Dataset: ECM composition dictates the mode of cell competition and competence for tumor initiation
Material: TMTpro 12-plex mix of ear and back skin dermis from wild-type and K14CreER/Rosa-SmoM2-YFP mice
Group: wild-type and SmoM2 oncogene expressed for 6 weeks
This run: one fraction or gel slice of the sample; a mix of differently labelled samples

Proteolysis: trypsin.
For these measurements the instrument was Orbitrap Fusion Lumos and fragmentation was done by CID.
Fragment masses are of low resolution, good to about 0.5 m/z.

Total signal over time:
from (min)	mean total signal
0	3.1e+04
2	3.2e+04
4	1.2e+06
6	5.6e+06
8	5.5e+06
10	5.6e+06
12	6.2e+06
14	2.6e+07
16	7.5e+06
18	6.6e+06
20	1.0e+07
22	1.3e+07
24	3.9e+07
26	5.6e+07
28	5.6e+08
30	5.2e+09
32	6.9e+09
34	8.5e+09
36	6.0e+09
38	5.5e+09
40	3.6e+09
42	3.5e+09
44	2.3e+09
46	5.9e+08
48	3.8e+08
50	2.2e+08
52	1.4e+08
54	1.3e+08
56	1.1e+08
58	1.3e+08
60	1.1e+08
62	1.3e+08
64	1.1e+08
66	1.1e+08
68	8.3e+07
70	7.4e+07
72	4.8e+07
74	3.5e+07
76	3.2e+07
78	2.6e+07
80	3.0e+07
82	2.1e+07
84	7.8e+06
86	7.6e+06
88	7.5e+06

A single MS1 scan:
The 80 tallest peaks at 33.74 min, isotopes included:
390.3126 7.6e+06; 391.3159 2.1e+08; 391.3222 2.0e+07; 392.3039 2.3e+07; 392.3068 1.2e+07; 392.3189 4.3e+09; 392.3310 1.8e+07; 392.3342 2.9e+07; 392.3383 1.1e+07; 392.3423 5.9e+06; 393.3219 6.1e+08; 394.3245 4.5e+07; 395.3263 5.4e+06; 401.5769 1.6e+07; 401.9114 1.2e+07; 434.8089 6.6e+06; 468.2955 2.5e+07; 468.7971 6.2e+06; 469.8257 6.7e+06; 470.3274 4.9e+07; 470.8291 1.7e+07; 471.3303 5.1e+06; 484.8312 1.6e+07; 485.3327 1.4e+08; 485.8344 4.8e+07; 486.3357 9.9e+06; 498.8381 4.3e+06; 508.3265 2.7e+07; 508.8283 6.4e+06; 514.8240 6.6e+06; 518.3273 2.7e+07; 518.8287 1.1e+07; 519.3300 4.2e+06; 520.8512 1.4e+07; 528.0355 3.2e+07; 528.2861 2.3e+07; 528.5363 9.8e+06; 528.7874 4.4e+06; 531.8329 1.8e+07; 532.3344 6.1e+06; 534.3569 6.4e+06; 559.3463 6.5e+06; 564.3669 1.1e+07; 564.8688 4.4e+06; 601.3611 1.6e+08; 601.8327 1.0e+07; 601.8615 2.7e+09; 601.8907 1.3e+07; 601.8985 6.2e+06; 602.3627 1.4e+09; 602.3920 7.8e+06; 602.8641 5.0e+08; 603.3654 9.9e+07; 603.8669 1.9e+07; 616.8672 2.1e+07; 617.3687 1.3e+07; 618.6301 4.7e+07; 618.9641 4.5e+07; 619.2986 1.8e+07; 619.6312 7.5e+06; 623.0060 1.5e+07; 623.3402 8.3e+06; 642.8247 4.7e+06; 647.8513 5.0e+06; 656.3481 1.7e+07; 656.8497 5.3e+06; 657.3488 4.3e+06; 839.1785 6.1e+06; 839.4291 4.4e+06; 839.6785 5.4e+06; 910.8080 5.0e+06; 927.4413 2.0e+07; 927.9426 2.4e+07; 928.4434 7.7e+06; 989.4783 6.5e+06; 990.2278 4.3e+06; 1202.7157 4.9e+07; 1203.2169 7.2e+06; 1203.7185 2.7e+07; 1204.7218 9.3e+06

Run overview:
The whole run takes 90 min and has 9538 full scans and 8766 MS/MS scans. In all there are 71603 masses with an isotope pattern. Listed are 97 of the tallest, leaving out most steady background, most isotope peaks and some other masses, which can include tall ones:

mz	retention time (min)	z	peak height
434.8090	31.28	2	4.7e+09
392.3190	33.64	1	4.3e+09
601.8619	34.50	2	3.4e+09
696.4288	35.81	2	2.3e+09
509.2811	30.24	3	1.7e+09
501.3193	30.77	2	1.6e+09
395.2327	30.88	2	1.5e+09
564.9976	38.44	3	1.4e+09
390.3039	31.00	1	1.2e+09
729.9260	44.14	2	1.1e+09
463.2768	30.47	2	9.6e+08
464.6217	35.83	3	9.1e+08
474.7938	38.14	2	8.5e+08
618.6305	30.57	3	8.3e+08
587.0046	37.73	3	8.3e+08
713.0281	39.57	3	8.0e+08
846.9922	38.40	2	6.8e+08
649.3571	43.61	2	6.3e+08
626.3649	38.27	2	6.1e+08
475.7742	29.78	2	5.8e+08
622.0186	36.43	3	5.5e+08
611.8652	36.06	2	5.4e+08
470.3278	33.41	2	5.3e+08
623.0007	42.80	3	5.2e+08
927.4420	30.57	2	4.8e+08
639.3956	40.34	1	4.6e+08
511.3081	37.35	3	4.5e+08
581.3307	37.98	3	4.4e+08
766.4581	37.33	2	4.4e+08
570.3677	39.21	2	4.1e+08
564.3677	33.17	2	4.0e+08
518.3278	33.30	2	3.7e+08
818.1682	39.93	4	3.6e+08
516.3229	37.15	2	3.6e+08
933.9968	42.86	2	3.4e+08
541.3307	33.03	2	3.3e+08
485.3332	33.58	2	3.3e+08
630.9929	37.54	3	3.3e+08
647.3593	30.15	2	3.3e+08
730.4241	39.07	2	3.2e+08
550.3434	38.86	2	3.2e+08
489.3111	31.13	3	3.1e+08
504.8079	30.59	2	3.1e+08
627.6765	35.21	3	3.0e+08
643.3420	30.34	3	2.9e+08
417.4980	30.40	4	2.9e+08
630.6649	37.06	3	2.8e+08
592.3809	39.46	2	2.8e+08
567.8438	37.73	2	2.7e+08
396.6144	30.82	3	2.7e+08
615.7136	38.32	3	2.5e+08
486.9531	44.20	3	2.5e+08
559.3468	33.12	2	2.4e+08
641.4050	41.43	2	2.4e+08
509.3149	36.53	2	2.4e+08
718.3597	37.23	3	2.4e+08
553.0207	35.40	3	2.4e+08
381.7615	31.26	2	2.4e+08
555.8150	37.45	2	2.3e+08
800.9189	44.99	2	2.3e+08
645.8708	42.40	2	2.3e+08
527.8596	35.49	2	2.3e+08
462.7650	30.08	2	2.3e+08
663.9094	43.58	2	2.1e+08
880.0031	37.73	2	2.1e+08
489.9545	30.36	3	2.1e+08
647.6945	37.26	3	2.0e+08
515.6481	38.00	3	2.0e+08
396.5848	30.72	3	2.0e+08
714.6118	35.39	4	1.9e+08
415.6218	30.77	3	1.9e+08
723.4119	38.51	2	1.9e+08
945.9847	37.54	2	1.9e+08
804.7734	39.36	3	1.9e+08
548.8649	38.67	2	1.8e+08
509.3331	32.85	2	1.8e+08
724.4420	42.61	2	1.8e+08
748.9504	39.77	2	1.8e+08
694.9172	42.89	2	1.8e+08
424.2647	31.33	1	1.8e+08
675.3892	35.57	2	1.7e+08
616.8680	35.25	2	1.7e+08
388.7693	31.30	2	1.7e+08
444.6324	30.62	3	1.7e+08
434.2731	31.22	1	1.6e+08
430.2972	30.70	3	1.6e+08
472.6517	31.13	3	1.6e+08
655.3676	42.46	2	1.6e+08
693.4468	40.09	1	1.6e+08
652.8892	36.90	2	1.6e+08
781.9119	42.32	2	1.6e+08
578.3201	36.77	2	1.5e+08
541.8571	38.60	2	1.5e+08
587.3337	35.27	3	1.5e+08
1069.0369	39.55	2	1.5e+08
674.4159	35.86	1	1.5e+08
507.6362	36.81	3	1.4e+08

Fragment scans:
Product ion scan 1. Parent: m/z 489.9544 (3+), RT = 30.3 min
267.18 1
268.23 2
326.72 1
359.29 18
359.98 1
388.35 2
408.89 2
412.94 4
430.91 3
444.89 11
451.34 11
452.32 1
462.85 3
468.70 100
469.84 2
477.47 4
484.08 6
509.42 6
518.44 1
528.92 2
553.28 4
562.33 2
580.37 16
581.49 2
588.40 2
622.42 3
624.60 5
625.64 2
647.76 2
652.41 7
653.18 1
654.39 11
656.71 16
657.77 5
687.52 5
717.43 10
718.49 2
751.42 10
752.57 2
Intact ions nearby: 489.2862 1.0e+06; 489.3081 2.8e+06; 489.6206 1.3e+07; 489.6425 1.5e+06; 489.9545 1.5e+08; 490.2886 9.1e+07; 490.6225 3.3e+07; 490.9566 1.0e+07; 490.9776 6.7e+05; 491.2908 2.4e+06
What each peak is: 451.34 is y1+ +K[+304.2071]; 580.37 is y2+ +E; 717.43 is y3+ +H; 359.29 is y3++; 408.89 is y4++ +V; 553.28 is b2+ +[+304.2071]-TM[+15.9949]; 652.41 is b3+ +V; 751.42 is b4+ +V; 444.89 is b5++ +H; 509.42 is b6++ +E; 452.32 is y1+ M+1; 581.49 is y2+ M+1; 718.49 is y3+ M+1; 752.57 is b4+ M+1
First choice: [+304.2071]-TM[+15.9949]VVHEK[+304.2071] - 0.99
From: Superoxide dismutase [Cu-Zn] (Sod1, P08228)

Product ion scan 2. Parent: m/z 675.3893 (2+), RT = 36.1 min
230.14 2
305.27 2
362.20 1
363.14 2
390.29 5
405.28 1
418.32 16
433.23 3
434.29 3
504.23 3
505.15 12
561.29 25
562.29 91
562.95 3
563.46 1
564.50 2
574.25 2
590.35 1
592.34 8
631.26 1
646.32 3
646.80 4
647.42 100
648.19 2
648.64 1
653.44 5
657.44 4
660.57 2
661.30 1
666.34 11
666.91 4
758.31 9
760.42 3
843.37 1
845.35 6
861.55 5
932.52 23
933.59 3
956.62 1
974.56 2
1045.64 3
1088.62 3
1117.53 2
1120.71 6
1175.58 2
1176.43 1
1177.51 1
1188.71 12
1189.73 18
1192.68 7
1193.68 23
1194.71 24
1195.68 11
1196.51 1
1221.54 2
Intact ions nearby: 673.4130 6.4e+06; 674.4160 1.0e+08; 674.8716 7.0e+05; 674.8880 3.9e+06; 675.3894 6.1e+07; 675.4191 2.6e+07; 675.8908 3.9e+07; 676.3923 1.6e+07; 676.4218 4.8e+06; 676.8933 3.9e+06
What each peak is: 758.31 is y7+; 845.35 is y8+ +S; 932.52 is y9+ +S; 418.32 is b1+ +[+304.2071]-L; 505.15 is b2+ +S; 592.34 is b3+ +S; 760.42 is b5+ +PA; 861.55 is b6+ +T; 974.56 is b7+ +L; 1088.62 is b8+ +N; 390.29 is a1+; 666.34 is p-H2O++; 933.59 is y9+ M+1
First choice: [+304.2071]-LSSPATLNSR - 0.99
From: Trypsin (P00761, Sus scrofa), a common contaminant

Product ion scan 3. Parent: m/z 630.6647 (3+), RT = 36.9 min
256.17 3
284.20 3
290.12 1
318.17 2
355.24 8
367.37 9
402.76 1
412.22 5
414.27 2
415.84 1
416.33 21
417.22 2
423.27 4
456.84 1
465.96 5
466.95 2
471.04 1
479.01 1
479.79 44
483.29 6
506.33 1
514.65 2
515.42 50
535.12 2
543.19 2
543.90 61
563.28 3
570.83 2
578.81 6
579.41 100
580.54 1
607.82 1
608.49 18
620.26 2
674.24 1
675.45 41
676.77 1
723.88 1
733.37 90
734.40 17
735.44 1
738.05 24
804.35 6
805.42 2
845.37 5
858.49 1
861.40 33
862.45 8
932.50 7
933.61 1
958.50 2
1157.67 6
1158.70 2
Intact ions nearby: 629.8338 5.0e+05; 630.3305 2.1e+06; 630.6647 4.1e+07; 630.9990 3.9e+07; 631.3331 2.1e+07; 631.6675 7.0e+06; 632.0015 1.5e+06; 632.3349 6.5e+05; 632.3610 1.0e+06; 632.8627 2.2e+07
What each peak is: 416.33 is y4+; 563.28 is y5+ +F; 620.26 is y6+ +G; 733.37 is y7+ +P[+15.9949]; 367.37 is y7++; 804.35 is y8+ +A; 861.40 is y9+ +G; 932.50 is y10+ +A; 608.49 is y13++ +P[+15.9949]GI; 675.45 is b5+; 845.37 is b7+ +P[+15.9949]G; 479.79 is b8++ +I; 515.42 is b9++ +A; 543.90 is b10++ +G; 1157.67 is b11+ +A; 579.41 is b11++; 738.05 is b14++ +P[+15.9949]GF; 417.22 is y4+ M+1; 734.40 is y7+ M+1; 805.42 is y8+ M+1; 862.45 is y9+ M+1; 933.61 is y10+ M+1; 1158.70 is b11+ M+1
First choice: [+304.2071]-GANGAP[+15.9949]GIAGAP[+15.9949]GFP[+15.9949]GAR - 0.75; else another sequence or form - 0.25
From: Collagen alpha-1(I) chain (Col1a1, P11087), if the peptide is right

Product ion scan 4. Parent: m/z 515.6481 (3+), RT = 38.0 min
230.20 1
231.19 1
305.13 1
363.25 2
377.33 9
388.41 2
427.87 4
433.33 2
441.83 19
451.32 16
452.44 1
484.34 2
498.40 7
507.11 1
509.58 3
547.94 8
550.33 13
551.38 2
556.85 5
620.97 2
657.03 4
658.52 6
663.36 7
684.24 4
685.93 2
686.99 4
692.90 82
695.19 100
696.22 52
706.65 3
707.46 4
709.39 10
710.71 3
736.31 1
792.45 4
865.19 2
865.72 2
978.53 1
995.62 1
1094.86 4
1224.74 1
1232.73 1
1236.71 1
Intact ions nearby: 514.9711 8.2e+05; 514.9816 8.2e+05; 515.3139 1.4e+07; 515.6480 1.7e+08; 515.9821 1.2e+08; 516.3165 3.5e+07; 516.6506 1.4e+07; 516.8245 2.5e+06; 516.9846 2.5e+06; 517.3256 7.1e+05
What each peak is: 451.32 is y1+ +K[+304.2071]; 550.33 is y2+ +V; 663.36 is y3+ +I; 792.45 is y4+ +E; 377.33 is b3++ +[+304.2071]-RYE; 441.83 is b4++ +E; 498.40 is b5++ +I; 547.94 is b6++ +V; 509.58 is p-H2O+++; 452.44 is y1+ M+1; 551.38 is y2+ M+1
First choice: [+304.2071]-RYEEIVK[+304.2071] - 0.98
From: Elongation factor 1-alpha 1 (Eef1a1, P10126)

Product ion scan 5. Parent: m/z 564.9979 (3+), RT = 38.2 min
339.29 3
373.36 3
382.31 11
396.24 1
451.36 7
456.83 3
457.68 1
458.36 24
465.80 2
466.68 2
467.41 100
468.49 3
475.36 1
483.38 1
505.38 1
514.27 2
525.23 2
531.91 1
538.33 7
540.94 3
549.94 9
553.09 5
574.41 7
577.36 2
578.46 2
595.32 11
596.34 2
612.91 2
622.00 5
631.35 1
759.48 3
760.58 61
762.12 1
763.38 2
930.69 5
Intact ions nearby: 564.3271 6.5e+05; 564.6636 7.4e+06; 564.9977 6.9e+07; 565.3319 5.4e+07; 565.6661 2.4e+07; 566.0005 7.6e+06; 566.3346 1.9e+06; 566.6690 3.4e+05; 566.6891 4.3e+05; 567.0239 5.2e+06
What each peak is: 451.36 is y1+ +K[+304.2071]; 538.33 is y2+ +S; 595.32 is y3+ +G; 382.31 is y5++ +PA; 467.41 is y7++ +P[+15.9949]G; 574.41 is b3+ +[+304.2071]-GLV; 760.58 is b5+ +GE; 930.69 is b7+ +P[+15.9949]G; 549.94 is b9++ +PA; 622.00 is b11++ +GS; 577.36 is y3-H2O+; 456.83 is b7-H2O++; 540.94 is b9-H2O++; 612.91 is b11-H2O++; 458.36 is y7-H2O++ or b2-NH3+; 596.34 is y3+ M+1
First choice: [+304.2071]-GLVGEP[+15.9949]GPAGSK[+304.2071] - 0.75; else another sequence or form - 0.25
From: Collagen alpha-2(I) chain (Col1a2, Q01149), if the peptide is right

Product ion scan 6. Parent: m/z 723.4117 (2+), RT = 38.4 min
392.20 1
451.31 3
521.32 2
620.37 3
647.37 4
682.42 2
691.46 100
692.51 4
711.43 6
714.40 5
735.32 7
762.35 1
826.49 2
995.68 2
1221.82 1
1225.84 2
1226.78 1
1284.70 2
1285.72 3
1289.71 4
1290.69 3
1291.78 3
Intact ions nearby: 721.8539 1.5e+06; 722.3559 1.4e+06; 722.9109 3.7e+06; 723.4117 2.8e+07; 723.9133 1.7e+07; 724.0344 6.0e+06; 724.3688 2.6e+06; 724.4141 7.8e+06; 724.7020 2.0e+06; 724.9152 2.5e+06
What each peak is: 451.31 is y1+ +K[+304.2071]; 711.43 is y3+ +M[+15.9949]L; 826.49 is y4+ +D; 392.20 is b1+ +[+304.2071]-S; 521.32 is b2+ +E; 620.37 is b3+ +V; 735.32 is b4+ +D; 995.68 is b6+ +M[+15.9949]L; 714.40 is p-H2O++
First choice: [+304.2071]-SEVDM[+15.9949]LK[+304.2071] - 0.90
From: Annexin A2 (Anxa2, P07356)

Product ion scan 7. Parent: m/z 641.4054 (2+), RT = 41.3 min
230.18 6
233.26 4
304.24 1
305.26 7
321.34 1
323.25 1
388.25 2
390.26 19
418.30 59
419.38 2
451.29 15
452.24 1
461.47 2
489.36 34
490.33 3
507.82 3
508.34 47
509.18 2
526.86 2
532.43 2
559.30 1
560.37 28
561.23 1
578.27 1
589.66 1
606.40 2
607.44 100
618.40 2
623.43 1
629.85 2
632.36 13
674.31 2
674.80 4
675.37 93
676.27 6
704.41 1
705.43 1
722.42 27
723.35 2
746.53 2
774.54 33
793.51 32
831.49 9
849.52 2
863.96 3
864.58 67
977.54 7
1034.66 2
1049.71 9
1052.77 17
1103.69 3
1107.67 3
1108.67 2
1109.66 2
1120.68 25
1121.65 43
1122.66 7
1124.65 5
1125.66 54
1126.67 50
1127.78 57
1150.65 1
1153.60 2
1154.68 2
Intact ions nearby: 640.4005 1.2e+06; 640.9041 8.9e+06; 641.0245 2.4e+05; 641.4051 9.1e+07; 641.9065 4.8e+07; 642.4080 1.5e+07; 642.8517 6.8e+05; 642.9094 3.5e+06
What each peak is: 451.29 is y1+ +K[+304.2071]; 508.34 is y2+ +G; 607.44 is y3+ +V; 722.42 is y4+ +D; 793.51 is y5+ +A; 864.58 is y6+ +A; 418.30 is b1+ +[+304.2071]-L; 489.36 is b2+ +A; 560.37 is b3+ +A; 675.37 is b4+ +D; 774.54 is b5+ +V; 831.49 is b6+ +G; 388.25 is y5-H2O++; 390.26 is a1+; 461.47 is a2+; 746.53 is a5+; 632.36 is p-H2O++; 419.38 is b1+ M+1; 452.24 is y1+ M+1; 509.18 is y2+ M+1; 561.23 is b3+ M+1; 676.27 is b4+ M+1; 723.35 is y4+ M+1
First choice: [+304.2071]-LAADVGK[+304.2071] - 0.99
From: ADP/ATP translocase 2 (Slc25a5, P51881) (or a close relative)

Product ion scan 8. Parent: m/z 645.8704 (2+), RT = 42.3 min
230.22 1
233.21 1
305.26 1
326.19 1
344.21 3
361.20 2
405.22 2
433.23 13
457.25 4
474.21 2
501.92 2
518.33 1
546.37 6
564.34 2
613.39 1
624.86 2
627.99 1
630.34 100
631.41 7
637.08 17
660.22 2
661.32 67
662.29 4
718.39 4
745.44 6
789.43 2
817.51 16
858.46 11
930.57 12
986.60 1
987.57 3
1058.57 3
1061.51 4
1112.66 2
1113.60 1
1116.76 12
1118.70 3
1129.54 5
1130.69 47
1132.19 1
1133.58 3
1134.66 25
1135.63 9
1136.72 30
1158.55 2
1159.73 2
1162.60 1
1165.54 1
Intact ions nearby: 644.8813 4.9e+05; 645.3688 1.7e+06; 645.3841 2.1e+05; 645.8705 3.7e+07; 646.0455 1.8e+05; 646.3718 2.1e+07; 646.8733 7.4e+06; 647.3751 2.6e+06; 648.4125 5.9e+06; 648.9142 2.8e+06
What each peak is: 361.20 is y3+ +GER; 474.21 is y4+ +L; 630.34 is y6+ +GV; 745.44 is y7+ +D; 858.46 is y8+ +L; 433.23 is b1+ +[+304.2071]-Q; 546.37 is b2+ +L; 661.32 is b3+ +D; 718.39 is b4+ +G; 817.51 is b5+ +V; 930.57 is b6+ +L; 987.57 is b7+ +G; 1116.76 is b8+ +E; 344.21 is y3-NH3+; 457.25 is y4-NH3+; 405.22 is a1+; 518.33 is a2+; 637.08 is p-H2O++; 631.41 is y6+ M+1; 662.29 is b3+ M+1
First choice: [+304.2071]-QLDGVLGER - 0.99
From: Keratin, type II cytoskeletal 5 (Krt5, Q922U2) (or a close relative)

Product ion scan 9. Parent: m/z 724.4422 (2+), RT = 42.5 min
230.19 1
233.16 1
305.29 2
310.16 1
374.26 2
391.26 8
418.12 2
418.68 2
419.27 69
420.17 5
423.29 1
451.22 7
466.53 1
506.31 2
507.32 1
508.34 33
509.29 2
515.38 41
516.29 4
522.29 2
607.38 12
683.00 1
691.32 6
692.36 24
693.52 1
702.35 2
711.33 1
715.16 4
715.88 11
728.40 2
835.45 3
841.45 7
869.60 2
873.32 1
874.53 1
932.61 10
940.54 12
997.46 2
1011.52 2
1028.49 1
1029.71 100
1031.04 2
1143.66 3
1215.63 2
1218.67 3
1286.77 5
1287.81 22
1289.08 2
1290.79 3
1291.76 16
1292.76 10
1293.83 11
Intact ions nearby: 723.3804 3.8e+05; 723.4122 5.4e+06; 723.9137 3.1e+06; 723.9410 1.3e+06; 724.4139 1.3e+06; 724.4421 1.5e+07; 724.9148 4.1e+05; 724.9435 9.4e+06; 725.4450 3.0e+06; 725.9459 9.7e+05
What each peak is: 451.22 is y1+ +K[+304.2071]; 508.34 is y2+ +G; 607.38 is y3+ +V; 835.45 is y5+ +DI; 932.61 is y6+ +P; 1029.71 is y7+ +P; 515.38 is y7++; 419.27 is b1+ +[+304.2071]-N; 516.29 is b2+ +P; 728.40 is b4+ +PD; 841.45 is b5+ +I; 940.54 is b6+ +V; 997.46 is b7+ +G; 711.33 is b4-NH3+; 391.26 is a1+; 420.17 is b1+ M+1; 509.29 is y2+ M+1
First choice: [+304.2071]-NPPDIVGK[+304.2071] - 0.99
From: Myelin protein P0 (Mpz, P27573)

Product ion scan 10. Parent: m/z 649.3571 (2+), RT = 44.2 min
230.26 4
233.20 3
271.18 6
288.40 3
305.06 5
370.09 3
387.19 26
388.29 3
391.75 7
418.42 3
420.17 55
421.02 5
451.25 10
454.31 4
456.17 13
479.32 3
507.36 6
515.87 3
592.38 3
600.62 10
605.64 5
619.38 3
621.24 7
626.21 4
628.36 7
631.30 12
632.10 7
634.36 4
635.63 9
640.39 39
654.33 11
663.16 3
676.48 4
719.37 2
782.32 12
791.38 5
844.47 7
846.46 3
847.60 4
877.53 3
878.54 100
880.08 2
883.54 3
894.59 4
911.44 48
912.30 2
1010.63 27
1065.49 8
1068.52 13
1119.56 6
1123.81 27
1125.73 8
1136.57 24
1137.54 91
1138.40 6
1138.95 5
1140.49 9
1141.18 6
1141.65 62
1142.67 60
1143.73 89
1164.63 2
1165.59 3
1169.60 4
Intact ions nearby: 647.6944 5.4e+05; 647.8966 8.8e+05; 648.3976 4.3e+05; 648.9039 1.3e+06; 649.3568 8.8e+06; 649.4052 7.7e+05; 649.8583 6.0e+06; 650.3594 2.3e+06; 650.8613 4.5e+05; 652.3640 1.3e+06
What each peak is: 387.19 is y3+ +VLR; 791.38 is y6+ +FQE; 878.54 is y7+ +S; 420.17 is b1+ +[+304.2071]-D; 507.36 is b2+ +S; 654.33 is b3+ +F; 782.32 is b4+ +Q; 911.44 is b5+ +E; 1010.63 is b6+ +V; 1123.81 is b7+ +L; 271.18 is y2-NH3+; 479.32 is a2+; 640.39 is p-H2O++; 388.29 is y3+ M+1; 421.02 is b1+ M+1; 912.30 is b5+ M+1
First choice: [+304.2071]-DSFQEVLR - 0.99
From: Collagen alpha-3(VI) chain (Col6a3, E9PWQ3)

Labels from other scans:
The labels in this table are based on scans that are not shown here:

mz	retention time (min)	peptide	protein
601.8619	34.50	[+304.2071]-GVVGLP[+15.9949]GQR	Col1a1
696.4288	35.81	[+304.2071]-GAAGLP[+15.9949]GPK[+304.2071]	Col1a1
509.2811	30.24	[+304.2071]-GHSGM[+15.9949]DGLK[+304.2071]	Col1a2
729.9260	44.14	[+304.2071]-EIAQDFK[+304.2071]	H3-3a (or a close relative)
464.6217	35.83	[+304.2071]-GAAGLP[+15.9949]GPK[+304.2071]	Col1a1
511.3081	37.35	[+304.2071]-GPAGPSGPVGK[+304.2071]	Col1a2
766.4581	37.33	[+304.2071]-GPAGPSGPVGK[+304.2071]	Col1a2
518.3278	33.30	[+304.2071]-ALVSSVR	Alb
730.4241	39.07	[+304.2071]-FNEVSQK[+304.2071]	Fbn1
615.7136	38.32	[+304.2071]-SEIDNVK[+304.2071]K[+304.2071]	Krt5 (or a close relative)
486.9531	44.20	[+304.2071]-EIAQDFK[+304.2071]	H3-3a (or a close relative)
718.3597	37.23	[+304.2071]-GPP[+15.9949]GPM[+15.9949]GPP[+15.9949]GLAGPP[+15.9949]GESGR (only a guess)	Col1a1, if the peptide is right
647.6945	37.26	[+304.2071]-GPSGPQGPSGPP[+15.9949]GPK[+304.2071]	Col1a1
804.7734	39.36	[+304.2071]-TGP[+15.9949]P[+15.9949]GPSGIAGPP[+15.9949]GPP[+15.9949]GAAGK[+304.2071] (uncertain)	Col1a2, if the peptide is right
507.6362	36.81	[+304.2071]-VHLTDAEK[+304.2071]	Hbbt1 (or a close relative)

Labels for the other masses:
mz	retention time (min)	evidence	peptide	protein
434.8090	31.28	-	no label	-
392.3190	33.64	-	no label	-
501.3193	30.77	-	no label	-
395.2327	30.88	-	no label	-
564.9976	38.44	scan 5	[+304.2071]-GLVGEP[+15.9949]GPAGSK[+304.2071] (uncertain)	Col1a2, if the peptide is right
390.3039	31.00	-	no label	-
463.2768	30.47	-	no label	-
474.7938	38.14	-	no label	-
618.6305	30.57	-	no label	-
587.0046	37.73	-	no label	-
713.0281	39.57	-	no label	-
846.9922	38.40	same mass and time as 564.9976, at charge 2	[+304.2071]-GLVGEP[+15.9949]GPAGSK[+304.2071] (uncertain)	Col1a2, if the peptide is right
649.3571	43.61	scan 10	[+304.2071]-DSFQEVLR	Col6a3
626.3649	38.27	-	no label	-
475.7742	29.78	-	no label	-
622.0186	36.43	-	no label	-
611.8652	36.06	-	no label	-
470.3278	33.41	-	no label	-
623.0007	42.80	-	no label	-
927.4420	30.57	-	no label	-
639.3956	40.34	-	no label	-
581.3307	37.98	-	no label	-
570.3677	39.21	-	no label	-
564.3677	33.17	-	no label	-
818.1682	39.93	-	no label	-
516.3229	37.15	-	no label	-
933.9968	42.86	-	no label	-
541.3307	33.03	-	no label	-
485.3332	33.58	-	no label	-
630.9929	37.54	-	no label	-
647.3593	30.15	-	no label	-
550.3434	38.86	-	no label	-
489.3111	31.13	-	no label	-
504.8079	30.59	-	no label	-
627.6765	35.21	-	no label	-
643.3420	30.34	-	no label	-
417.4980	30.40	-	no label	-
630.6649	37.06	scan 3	[+304.2071]-GANGAP[+15.9949]GIAGAP[+15.9949]GFP[+15.9949]GAR (uncertain)	Col1a1, if the peptide is right
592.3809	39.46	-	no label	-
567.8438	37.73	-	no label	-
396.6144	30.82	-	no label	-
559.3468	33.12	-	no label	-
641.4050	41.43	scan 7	[+304.2071]-LAADVGK[+304.2071]	Slc25a5 (or a close relative)
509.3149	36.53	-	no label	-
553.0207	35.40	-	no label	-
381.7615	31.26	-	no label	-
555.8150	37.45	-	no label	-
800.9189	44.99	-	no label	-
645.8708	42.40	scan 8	[+304.2071]-QLDGVLGER	Krt5 (or a close relative)
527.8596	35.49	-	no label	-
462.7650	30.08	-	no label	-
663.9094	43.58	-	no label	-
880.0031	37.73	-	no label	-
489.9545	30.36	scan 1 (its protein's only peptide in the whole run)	[+304.2071]-TM[+15.9949]VVHEK[+304.2071]	Sod1 (rests on one peptide)
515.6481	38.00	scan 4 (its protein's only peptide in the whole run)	[+304.2071]-RYEEIVK[+304.2071]	Eef1a1 (rests on one peptide)
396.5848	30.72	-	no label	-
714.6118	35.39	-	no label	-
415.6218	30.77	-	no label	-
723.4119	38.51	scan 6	[+304.2071]-SEVDM[+15.9949]LK[+304.2071]	Anxa2
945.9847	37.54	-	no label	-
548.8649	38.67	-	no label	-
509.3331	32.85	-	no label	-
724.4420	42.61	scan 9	[+304.2071]-NPPDIVGK[+304.2071]	Mpz
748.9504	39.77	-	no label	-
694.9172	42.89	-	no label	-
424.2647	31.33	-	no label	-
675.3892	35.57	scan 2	[+304.2071]-LSSPATLNSR	Trypsin (P00761) of Sus scrofa, a contaminant
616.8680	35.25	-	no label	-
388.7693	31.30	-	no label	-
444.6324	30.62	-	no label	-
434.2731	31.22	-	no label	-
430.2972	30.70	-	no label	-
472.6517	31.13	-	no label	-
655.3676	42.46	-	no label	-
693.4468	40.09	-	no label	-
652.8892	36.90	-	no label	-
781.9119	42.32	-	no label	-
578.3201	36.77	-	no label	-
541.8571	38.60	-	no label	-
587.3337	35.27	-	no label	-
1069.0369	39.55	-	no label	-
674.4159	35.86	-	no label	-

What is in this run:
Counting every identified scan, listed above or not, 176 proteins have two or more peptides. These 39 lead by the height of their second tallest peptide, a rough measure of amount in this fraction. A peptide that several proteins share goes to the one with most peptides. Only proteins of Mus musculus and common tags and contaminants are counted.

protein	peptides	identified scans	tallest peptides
Collagen alpha-1(I) chain (Col1a1, P11087)	37	178	3.4e+09 2.3e+09 2.8e+08
Collagen alpha-2(I) chain (Col1a2, Q01149)	27	86	1.7e+09 1.4e+09 4.5e+08
Keratin, type II cytoskeletal 5 (Krt5, Q922U2)	7	12	2.5e+08 2.3e+08 1.1e+08
Trypsin (P00761, Sus scrofa), a common contaminant	5	13	2.9e+08 1.7e+08 1.4e+07
Annexin A2 (Anxa2, P07356)	7	18	1.9e+08 1.2e+08 3.1e+06
Prelamin-A/C (Lmna, P48678)	5	13	7.9e+07 7.4e+07 2.0e+07
Albumin (Alb, P07724)	5	16	3.7e+08 6.8e+07 2.2e+06
Collagen alpha-3(VI) chain (Col6a3, E9PWQ3)	12	15	6.3e+08 6.1e+07 4.9e+07
Malate dehydrogenase, cytoplasmic (Mdh1, P14152)	2	4	8.6e+07 5.6e+07
Gelsolin (Gsn, P13020)	3	4	5.7e+07 5.0e+07 8.0e+06
Beta-globin (Hbbt1, A8DUK2)	4	7	1.4e+08 4.3e+07 1.3e+07
Moesin (Msn, P26041)	3	4	4.1e+07 3.6e+07 3.5e+05
Myosin regulatory light chain 11 (Myl11, P97457)	3	3	6.2e+07 3.6e+07 1.8e+06
Fibrillin-1 (Fbn1, Q61554)	18	41	3.2e+08 3.4e+07 3.2e+07
Keratin, type II cytoskeletal 2 epidermal (Krt2, Q3TTY5)	15	22	1.2e+08 3.0e+07 2.0e+07
Isoform M1 of Pyruvate kinase PKM (Pkm, P52480-2)	3	5	8.1e+07 2.4e+07 3.5e+05
Elongation factor 2 (Eef2, P58252)	5	9	1.9e+07 1.8e+07 3.6e+06
Basement membrane-specific heparan sulfate proteoglycan core protein (Hspg2, Q05793)	8	9	7.7e+07 1.7e+07 1.3e+07
Collagen alpha-1(III) chain (Col3a1, P08121)	22	31	1.7e+07 1.6e+07 1.6e+07
Sodium/potassium-transporting ATPase subunit alpha-1 (Atp1a1, Q8VDN2)	6	7	6.3e+07 1.3e+07 6.3e+06
Fibrillin-2 (Fbn2, Q61555)	6	10	1.4e+07 1.2e+07 1.2e+07
Cytochrome b-c1 complex subunit 2, mitochondrial (Uqcrc2, Q9DB77)	2	6	2.1e+07 1.2e+07
Transketolase (Tkt, P40142)	3	5	5.6e+07 1.2e+07 2.2e+05
Keratin, type II cytoskeletal 1b (Krt77, Q6IFZ6)	4	4	5.0e+07 1.2e+07 6.5e+06
Integrin alpha-6 (Itga6, Q61739)	2	2	2.0e+07 1.1e+07
Collagen alpha-2(VI) chain (Col6a2, Q02788)	8	9	1.0e+07 1.0e+07 4.5e+06
Sarcoplasmic/endoplasmic reticulum calcium ATPase 1 (Atp2a1, Q8R429)	4	6	1.5e+07 1.0e+07 3.3e+06
Filamin-A (Flna, Q8BTM8)	5	5	1.0e+07 1.0e+07 9.1e+06
Beta-enolase (Eno3, P21550)	3	5	1.3e+07 9.3e+06 1.6e+06
Keratin, type II cytoskeletal 71 (Krt71, Q9R0H5)	3	4	5.0e+07 8.7e+06 2.0e+06
Ras-related protein Rab-1A (Rab1a, P62821) (or a close relative)	2	3	1.1e+08 8.7e+06
Keratin, type II cytoskeletal 1 (Krt1, P04104)	3	5	5.9e+07 8.6e+06 1.3e+06
AHNAK nucleoprotein (Ahnak, E9Q616)	7	10	1.2e+07 7.1e+06 5.4e+06
Plectin (Plec, Q9QXS1)	9	10	1.7e+07 6.9e+06 4.1e+06
Serotransferrin (Tf, Q921I1)	5	7	1.0e+07 6.4e+06 1.4e+06
Keratin, type I cytoskeletal 15 (Krt15, Q61414)	5	9	3.7e+07 6.3e+06 5.7e+06
Cathepsin D (Ctsd, P18242)	2	4	3.5e+07 6.2e+06
Collagen alpha-1(VI) chain (Col6a1, Q04857)	10	26	9.6e+06 6.0e+06 4.8e+06
Tenascin (Tnc, Q80YX1)	2	4	3.4e+07 5.5e+06

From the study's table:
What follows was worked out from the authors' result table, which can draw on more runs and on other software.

Protein composition of wild-type mouse ear dermis [1-245 of 1964]

Ears from adult wild-type mice were split along the cartilage, and the dermis was peeled from the epidermis after an overnight cold trypsin incubation, then powdered and lysed. These animals were the untreated reference for a study of how the dermal extracellular matrix in different skin regions affects whether Hedgehog-pathway oncogene (SmoM2) expression in the epidermis gives rise to basal cell carcinoma.

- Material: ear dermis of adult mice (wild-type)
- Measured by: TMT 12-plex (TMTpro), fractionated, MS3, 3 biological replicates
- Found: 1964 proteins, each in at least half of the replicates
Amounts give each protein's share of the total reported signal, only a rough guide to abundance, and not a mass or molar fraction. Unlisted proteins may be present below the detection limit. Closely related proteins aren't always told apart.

- Col6a3 (Collagen alpha-3(VI) chain) [E9PWQ3] — 3.2%
- Col1a1 (Collagen alpha-1(I) chain) [P11087] — 3.1%
- Krt2 (Keratin, type II cytoskeletal 2 epidermal) [Q3TTY5] — 3.1%
- Col3a1 (Collagen alpha-1(III) chain) [P08121] — 2%
- Fbn1 (Fibrillin-1) [Q61554] — 1.8%
- H3c2/H3c1/H3-3a/… (Histone H3.2) [P84228] — 1.4%
- Krt10 (Keratin, type I cytoskeletal 10) [P02535] — 1.2%
- Krt14 (Keratin, type I cytoskeletal 14) [Q61781] — 1.2%
- Actb/Actg1 (Actin, cytoplasmic 1) [P60710] — 1.2%
- Col6a1 (Collagen alpha-1(VI) chain) [Q04857] — 1.2%
- Anxa2 (Annexin A2) [P07356] — 1.2%
- Krt5 (Keratin, type II cytoskeletal 5) [Q922U2] — 1.1%
- Col1a2 (Collagen alpha-2(I) chain) [Q01149] — 1%
- H4c1 (Histone H4) [P62806] — 0.98%
- Hbb-b2 (Hemoglobin subunit beta-2) [P02089] — 0.97%
- Alb (Albumin) [P07724] — 0.93%
- H2bc4/H2bc18/H2bc9/… (Histone H2B type 1-C/E/G) [Q6ZWY9] — 0.92%
- Hba (Hemoglobin subunit alpha) [P01942] — 0.85%
- Dcn (Decorin) [P28654] — 0.83%
- Vim (Vimentin) [P20152] — 0.79%
- Mpz (Myelin protein P0) [P27573] — 0.75%
- Eef1a1 (Elongation factor 1-alpha 1) [P10126] — 0.71%
- Col6a2 (Collagen alpha-2(VI) chain) [Q02788] — 0.69%
- Lmna (Prelamin-A/C) [P48678] — 0.69%
- Sod1 (Superoxide dismutase [Cu-Zn]) [P08228] — 0.67%
- Hspa8 (Heat shock cognate 71 kDa protein) [P63017] — 0.66%
- Aldoa (Fructose-bisphosphate aldolase A) [P05064] — 0.63%
- Eno1 (Alpha-enolase) [P17182] — 0.56%
- Prelp (Prolargin) [Q9JK53] — 0.56%
- Pkm (Pyruvate kinase PKM) [P52480] — 0.52%
- Hspg2 (Basement membrane-specific heparan sulfate proteoglycan core protein) [Q05793] — 0.5%
- Mdh2 (Malate dehydrogenase, mitochondrial) [P08249] — 0.49%
- H1-4 (Histone H1.4) [P43274] — 0.48%
- Serpinb6 (Serpin B6) [Q60854] — 0.45%
- Lum (Lumican) [P51885] — 0.44%
- Cpa3 (Mast cell carboxypeptidase A) [P15089] — 0.43%
- Actn4 (Alpha-actinin-4) [P57780] — 0.43%
- Tkt (Transketolase) [P40142] — 0.41%
- Gapdh (Glyceraldehyde-3-phosphate dehydrogenase) [P16858] — 0.41%
- Tf (Serotransferrin) [Q921I1] — 0.39%
- Myh9 (Myosin-9) [Q8VDD5] — 0.38%
- Plec (Plectin) [Q9QXS1] — 0.38%
- Calr (Calreticulin) [P14211] — 0.37%
- Cma1 (Chymase) [P21844] — 0.37%
- Fabp4 (Fatty acid-binding protein, adipocyte) [P04117] — 0.37%
- Eno3 (Beta-enolase) [P21550] — 0.37%
- Prdx1 (Peroxiredoxin-1) [P35700] — 0.33%
- Hapln1 (Hyaluronan and proteoglycan link protein 1) [Q9QUP5] — 0.32%
- Dsp (Desmoplakin) [E9Q557] — 0.31%
- Vdac2 (Non-selective voltage-gated ion channel VDAC2) [Q60930] — 0.3%
- Fbn2 (Fibrillin-2) [Q61555] — 0.29%
- Myl11 (Myosin regulatory light chain 11) [P97457] — 0.29%
- Hsp90ab1 (Heat shock protein HSP 90-beta) [P11499] — 0.28%
- Fasn (Fatty acid synthase) [P19096] — 0.28%
- Ywhaz (14-3-3 protein zeta/delta) [P63101] — 0.28%
- Atp1a1 (Sodium/potassium-transporting ATPase subunit alpha-1) [Q8VDN2] — 0.28%
- Anxa5 (Annexin A5) [P48036] — 0.28%
- Got2 (Aspartate aminotransferase, mitochondrial) [P05202] — 0.27%
- Aspn (Asporin) [Q99MQ4] — 0.27%
- Krt77 (Keratin, type II cytoskeletal 1b) [Q6IFZ6] — 0.27%
- Ppia (Peptidyl-prolyl cis-trans isomerase A) [P17742] — 0.26%
- S100a4 (Protein S100-A4) [P07091] — 0.26%
- Krt1 (Keratin, type II cytoskeletal 1) [P04104] — 0.25%
- Slc25a4 (ADP/ATP translocase 1) [P48962] — 0.25%
- Anxa6 (Annexin A6) [P14824] — 0.24%
- F13a1 (Coagulation factor XIII A chain) [Q8BH61] — 0.24%
- Tgfbi (Transforming growth factor-beta-induced protein ig-h3) [P82198] — 0.24%
- Aco2 (Aconitate hydratase, mitochondrial) [Q99KI0] — 0.23%
- Gnb2/Gnb4 (Guanine nucleotide-binding protein G(I)/G(S)/G(T) subunit beta-2) [P62880] — 0.23%
- Mdh1 (Malate dehydrogenase, cytoplasmic) [P14152] — 0.23%
- Atp5f1a (ATP synthase F(1) complex subunit alpha, mitochondrial) [Q03265] — 0.23%
- Atp5f1b (ATP synthase F(1) complex catalytic subunit beta, mitochondrial) [P56480] — 0.23%
- P4hb (Protein disulfide-isomerase) [P09103] — 0.23%
- Dpysl2 (Dihydropyrimidinase-related protein 2) [O08553] — 0.23%
- Postn (Periostin) [Q62009] — 0.22%
- Nme1 (Nucleoside diphosphate kinase A) [P15532] — 0.22%
- Eef2 (Elongation factor 2) [P58252] — 0.22%
- H1-5 (Histone H1.5) [P43276] — 0.22%
- Aldh3a1 (Aldehyde dehydrogenase, dimeric NADP-preferring) [P47739] — 0.22%
- Ckm (Creatine kinase M-type) [P07310] — 0.21%
- Lgals1 (Galectin-1) [P16045] — 0.21%
- Dpt (Dermatopontin) [Q9QZZ6] — 0.21%
- Flna (Filamin-A) [Q8BTM8] — 0.21%
- Hal (Histidine ammonia-lyase) [P35492] — 0.2%
- Rps3a (Small ribosomal subunit protein eS1) [P97351] — 0.2%
- Cyb5r3 (NADH-cytochrome b5 reductase 3) [Q9DCN2] — 0.2%
- Gsn (Gelsolin) [P13020] — 0.2%
- H1-3 (Histone H1.3) [P43277] — 0.2%
- Sptan1 (Spectrin alpha chain, non-erythrocytic 1) [P16546] — 0.2%
- Ywhae (14-3-3 protein epsilon) [P62259] — 0.2%
- Ogn (Mimecan) [Q62000] — 0.2%
- Nid2 (Nidogen-2) [O88322] — 0.19%
- Chad (Chondroadherin) [O55226] — 0.19%
- Tpi1 (Triosephosphate isomerase) [P17751] — 0.19%
- Actn2 (Alpha-actinin-2) [Q9JI91] — 0.19%
- Sfn (14-3-3 protein sigma) [O70456] — 0.18%
- H2ac11/H2ac4/Hist1h2an/… (Histone H2A type 1-G) [C0HKE5] — 0.18%
- Slc25a5 (ADP/ATP translocase 2) [P51881] — 0.18%
- Fth1 (Ferritin heavy chain) [P09528] — 0.18%
- Ahnak (AHNAK nucleoprotein) [E9Q616] — 0.18%
- Cltc (Clathrin heavy chain 1) [Q68FD5] — 0.18%
- Glud1 (Glutamate dehydrogenase 1, mitochondrial) [P26443] — 0.17%
- Fhl1 (Four and a half LIM domains protein 1) [P97447] — 0.17%
- Anxa1 (Annexin A1) [P10107] — 0.17%
- Cfl1 (Cofilin-1) [P18760] — 0.17%
- Pdia3 (Protein disulfide-isomerase A3) [P27773] — 0.17%
- Cbr2 (Carbonyl reductase [NADPH] 2) [P08074] — 0.17%
- Tln1 (Talin-1) [P26039] — 0.17%
- Gbp6 (Guanylate-binding protein 6) [A0A0G2JDV3] — 0.16%
- Rpl35a (Large ribosomal subunit protein eL33) [O55142] — 0.16%
- Pygb (Glycogen phosphorylase, brain form) [Q8CI94] — 0.16%
- Dync1h1 (Cytoplasmic dynein 1 heavy chain 1) [Q9JHU4] — 0.16%
- Aldh2 (Aldehyde dehydrogenase, mitochondrial) [P47738] — 0.16%
- Uqcrc2 (Cytochrome b-c1 complex subunit 2, mitochondrial) [Q9DB77] — 0.16%
- Pfn1 (Profilin-1) [P62962] — 0.16%
- Serpina3k (Serine protease inhibitor A3K) [P07759] — 0.16%
- H1-0 (Histone H1.0) [P10922] — 0.16%
- Krt6a/Krt6b (Keratin, type II cytoskeletal 6A) [P50446] — 0.15%
- Prdx5 (Peroxiredoxin-5, mitochondrial) [P99029] — 0.15%
- Ldha (L-lactate dehydrogenase A chain) [P06151] — 0.15%
- Rps4x (Small ribosomal subunit protein eS4) [P62702] — 0.15%
- Tuba1c/Tuba1a/Tuba3a (Tubulin alpha-1C chain) [P68373] — 0.15%
- Hspa5 (Endoplasmic reticulum chaperone BiP) [P20029] — 0.15%
- Hadhb (Trifunctional enzyme subunit beta, mitochondrial) [Q99JY0] — 0.15%
- Lama2 (Laminin subunit alpha-2) [Q60675] — 0.15%
- Rps27a/Uba52/Ubb/… (Ubiquitin-ribosomal protein eS31 fusion protein) [P62983] — 0.15%
- Acta1 (Actin, alpha skeletal muscle) [P68134] — 0.15%
- Pebp1 (Phosphatidylethanolamine-binding protein 1) [P70296] — 0.15%
- Gpi (Glucose-6-phosphate isomerase) [P06745] — 0.14%
- Tnc (Tenascin) [Q80YX1] — 0.14%
- Hsp90b1 (Endoplasmin) [P08113] — 0.14%
- Anxa8 (Annexin A8) [O35640] — 0.14%
- Flnb (Filamin-B) [Q80X90] — 0.14%
- Ftl1 (Ferritin light chain 1) [P29391] — 0.14%
- Meltf (Melanotransferrin) [Q9R0R1] — 0.14%
- Sptbn1 (Spectrin beta chain, non-erythrocytic 1) [Q62261] — 0.13%
- Bgn (Biglycan) [P28653] — 0.13%
- Arhgdia (Rho GDP-dissociation inhibitor 1) [Q99PT1] — 0.13%
- Vcl (Vinculin) [Q64727] — 0.13%
- Mcpt4 (Mast cell protease 4) [P21812] — 0.13%
- Atp5f1c (ATP synthase F(1) complex subunit gamma, mitochondrial) [Q91VR2] — 0.13%
- Wdr1 (WD repeat-containing protein 1) [O88342] — 0.13%
- Mrc1 (Macrophage mannose receptor 1) [Q61830] — 0.13%
- Lrp1 (Prolow-density lipoprotein receptor-related protein 1) [Q91ZX7] — 0.13%
- Cdc42 (Cell division control protein 42 homolog) [P60766] — 0.13%
- Anpep (Aminopeptidase N) [P97449] — 0.12%
- Fabp5 (Fatty acid-binding protein 5) [Q05816] — 0.12%
- Msn (Moesin) [P26041] — 0.12%
- Tmem43 (Transmembrane protein 43) [Q9DBS1] — 0.12%
- Rps19 (Small ribosomal subunit protein eS19) [Q9CZX8] — 0.12%
- Iqgap1 (Ras GTPase-activating-like protein IQGAP1) [Q9JKF1] — 0.12%
- Txn (Thioredoxin) [P10639] — 0.12%
- Col12a1 (Collagen alpha-1(XII) chain) [Q60847] — 0.12%
- Krt15 (Keratin, type I cytoskeletal 15) [Q61414] — 0.12%
- Myh11 (Myosin-11) [O08638] — 0.12%
- Serpinb1a (Leukocyte elastase inhibitor A) [Q9D154] — 0.12%
- Uba1 (Ubiquitin-like modifier-activating enzyme 1) [Q02053] — 0.12%
- Selenbp1/Selenbp2 (Methanethiol oxidase) [P17563] — 0.12%
- Hsd17b4 (Peroxisomal multifunctional enzyme type 2) [P51660] — 0.12%
- Ehd2 (EH domain-containing protein 2) [Q8BH64] — 0.12%
- Sod2 (Superoxide dismutase [Mn], mitochondrial) [P09671] — 0.12%
- Acaa2 (3-ketoacyl-CoA thiolase, mitochondrial) [Q8BWT1] — 0.12%
- Fn1 (Fibronectin) [P11276] — 0.12%
- Sbsn (Suprabasin) [Q8CIT9] — 0.11%
- Acadl (Long-chain specific acyl-CoA dehydrogenase, mitochondrial) [P51174] — 0.11%
- Col4a2 (Collagen alpha-2(IV) chain) [P08122] — 0.11%
- Col5a1 (Collagen alpha-1(V) chain) [O88207] — 0.11%
- Cs (Citrate synthase, mitochondrial) [Q9CZU6] — 0.11%
- Rps11 (Small ribosomal subunit protein uS17) [P62281] — 0.11%
- Nid1 (Nidogen-1) [P10493] — 0.11%
- Mfge8 (Lactadherin) [P21956] — 0.11%
- Hspd1 (60 kDa heat shock protein, mitochondrial) [P63038] — 0.11%
- Sri (Sorcin) [Q6P069] — 0.11%
- Rpl6 (Large ribosomal subunit protein eL6) [P47911] — 0.1%
- Serpinb3b (Serpin B10) [Q9D1Q5] — 0.1%
- Tpm4 (Tropomyosin alpha-4 chain) [Q6IRU2] — 0.1%
- Tpm1 (Tropomyosin alpha-1 chain) [P58771] — 0.1%
- Ca3 (Carbonic anhydrase 3) [P16015] — 0.1%
- Crbn (Protein cereblon) [Q8C7D2] — 0.1%
- Pzp (Pregnancy zone protein) [Q61838] — 0.1%
- Serpinh1 (Serpin H1) [P19324] — 0.1%
- Cct6a (T-complex protein 1 subunit zeta) [P80317] — 0.099%
- Taldo1 (Transaldolase) [Q93092] — 0.098%
- Rps3 (Small ribosomal subunit protein uS3) [P62908] — 0.098%
- Rap1b (Ras-related protein Rap-1b) [Q99JI6] — 0.098%
- Ppib (Peptidyl-prolyl cis-trans isomerase B) [P24369] — 0.097%
- Serpinb5 (Serpin B5) [P70124] — 0.097%
- Rps17 (Small ribosomal subunit protein eS17) [P63276] — 0.097%
- Epx (Eosinophil peroxidase) [P49290] — 0.096%
- Sucla2 (Succinate--CoA ligase [ADP-forming] subunit beta, mitochondrial) [Q9Z2I9] — 0.095%
- Rab1a (Ras-related protein Rab-1A) [P62821] — 0.095%
- Gstm1 (Glutathione S-transferase Mu 1) [P10649] — 0.094%
- Ctsd (Cathepsin D) [P18242] — 0.094%
- Col4a1 (Collagen alpha-1(IV) chain) [P02463] — 0.094%
- Dynll1 (Dynein light chain 1, cytoplasmic) [P63168] — 0.093%
- Rplp0 (Large ribosomal subunit protein uL10) [P14869] — 0.092%
- Scp2 (Sterol carrier protein 2) [P32020] — 0.092%
- Myl1 (Myosin light chain 1/3, skeletal muscle isoform) [P05977] — 0.091%
- Hk1 (Hexokinase-1) [P17710] — 0.091%
- Dld (Dihydrolipoyl dehydrogenase, mitochondrial) [O08749] — 0.091%
- Acan (Aggrecan core protein) [Q61282] — 0.09%
- Ggct (Gamma-glutamylcyclotransferase) [Q9D7X8] — 0.09%
- Rab7a (Ras-related protein Rab-7a) [P51150] — 0.09%
- Ncl (Nucleolin) [P09405] — 0.089%
- Atp5pb (ATP synthase peripheral stalk subunit b, mitochondrial) [Q9CQQ7] — 0.089%
- Myh4 (Myosin-4) [Q5SX39] — 0.089%
- Cox4i1 (Cytochrome c oxidase subunit 4 isoform 1, mitochondrial) [P19783] — 0.088%
- Myof (Myoferlin) [Q69ZN7] — 0.088%
- Golm1 (Golgi membrane protein 1) [Q91XA2] — 0.088%
- Ahcy (Adenosylhomocysteinase) [P50247] — 0.088%
- Col6a5 (Collagen alpha-5(VI) chain) [A6H584] — 0.088%
- Pepd (Xaa-Pro dipeptidase) [Q11136] — 0.087%
- Rps9 (Small ribosomal subunit protein uS4) [Q6ZWN5] — 0.087%
- Aoc3 (Amine oxidase [copper-containing] 3) [O70423] — 0.086%
- Hp1bp3 (Heterochromatin protein 1-binding protein 3) [Q3TEA8] — 0.086%
- Pgk1 (Phosphoglycerate kinase 1) [P09411] — 0.085%
- Tpsb2 (Tryptase beta-2) [P21845] — 0.085%
- Rab11b/Rab11a (Ras-related protein Rab-11B) [P46638] — 0.084%
- Hnrnpu (Heterogeneous nuclear ribonucleoprotein U) [Q8VEK3] — 0.084%
- Hadha (Trifunctional enzyme subunit alpha, mitochondrial) [Q8BMS1] — 0.083%
- Ap2a2 (AP-2 complex subunit alpha-2) [P17427] — 0.083%
- Lgals7 (Galectin-7) [O54974] — 0.083%
- Efemp1 (EGF-containing fibulin-like extracellular matrix protein 1) [Q8BPB5] — 0.081%
- Fh (Fumarate hydratase, mitochondrial) [P97807] — 0.081%
- Sdha (Succinate dehydrogenase [ubiquinone] flavoprotein subunit, mitochondrial) [Q8K2B3] — 0.081%
- Lcp1 (Plastin-2) [Q61233] — 0.081%
- Krt24 (Keratin, type I cytoskeletal 24) [A1L317] — 0.081%
- Hnrnpk (Heterogeneous nuclear ribonucleoprotein K) [P61979] — 0.081%
- Ndufs1 (NADH-ubiquinone oxidoreductase 75 kDa subunit, mitochondrial) [Q91VD9] — 0.08%
- Dpep1 (Dipeptidase 1) [P31428] — 0.08%
- Cavin1 (Caveolae-associated protein 1) [O54724] — 0.08%
- Krt87 (Keratin, type II cuticular 87) [Q6IMF0] — 0.08%
- Capn2 (Calpain-2 catalytic subunit) [O08529] — 0.08%
- Rps16 (Small ribosomal subunit protein uS9) [P14131] — 0.08%
- Krt71 (Keratin, type II cytoskeletal 71) [Q9R0H5] — 0.08%
- Lamc1 (Laminin subunit gamma-1) [P02468] — 0.079%
- Ide (Insulin-degrading enzyme) [Q9JHR7] — 0.079%
- Etfb (Electron transfer flavoprotein subunit beta) [Q9DCW4] — 0.079%
- Sorl1 (Sortilin-related receptor) [O88307] — 0.079%
- Sfpq (Splicing factor, proline- and glutamine-rich) [Q8VIJ6] — 0.078%
- Acly (ATP-citrate synthase) [Q91V92] — 0.078%
- Mgl2 (Macrophage galactose N-acetyl-galactosamine specific lectin 2) [A9XX86] — 0.078%
- Xdh (Xanthine dehydrogenase/oxidase) [Q00519] — 0.078%
- Tubb4b/Tubb4a (Tubulin beta-4B chain) [P68372] — 0.078%
- Jup (Junction plakoglobin) [Q02257] — 0.077%

Fibrillar and beaded-filament collagens (types VI, I and III) and fibrillin-1 lead the list, as expected for dermal matrix. The preparation is not pure dermis. The skeletal muscle enzyme beta-enolase comes from the thin auricular muscles. Epidermal keratins Krt2, Krt10, Krt14 and Krt5 point to residual epidermis, with Krt2 as abundant as type I collagen. Hemoglobin and albumin reflect blood, and myelin protein P0 reflects peripheral nerve.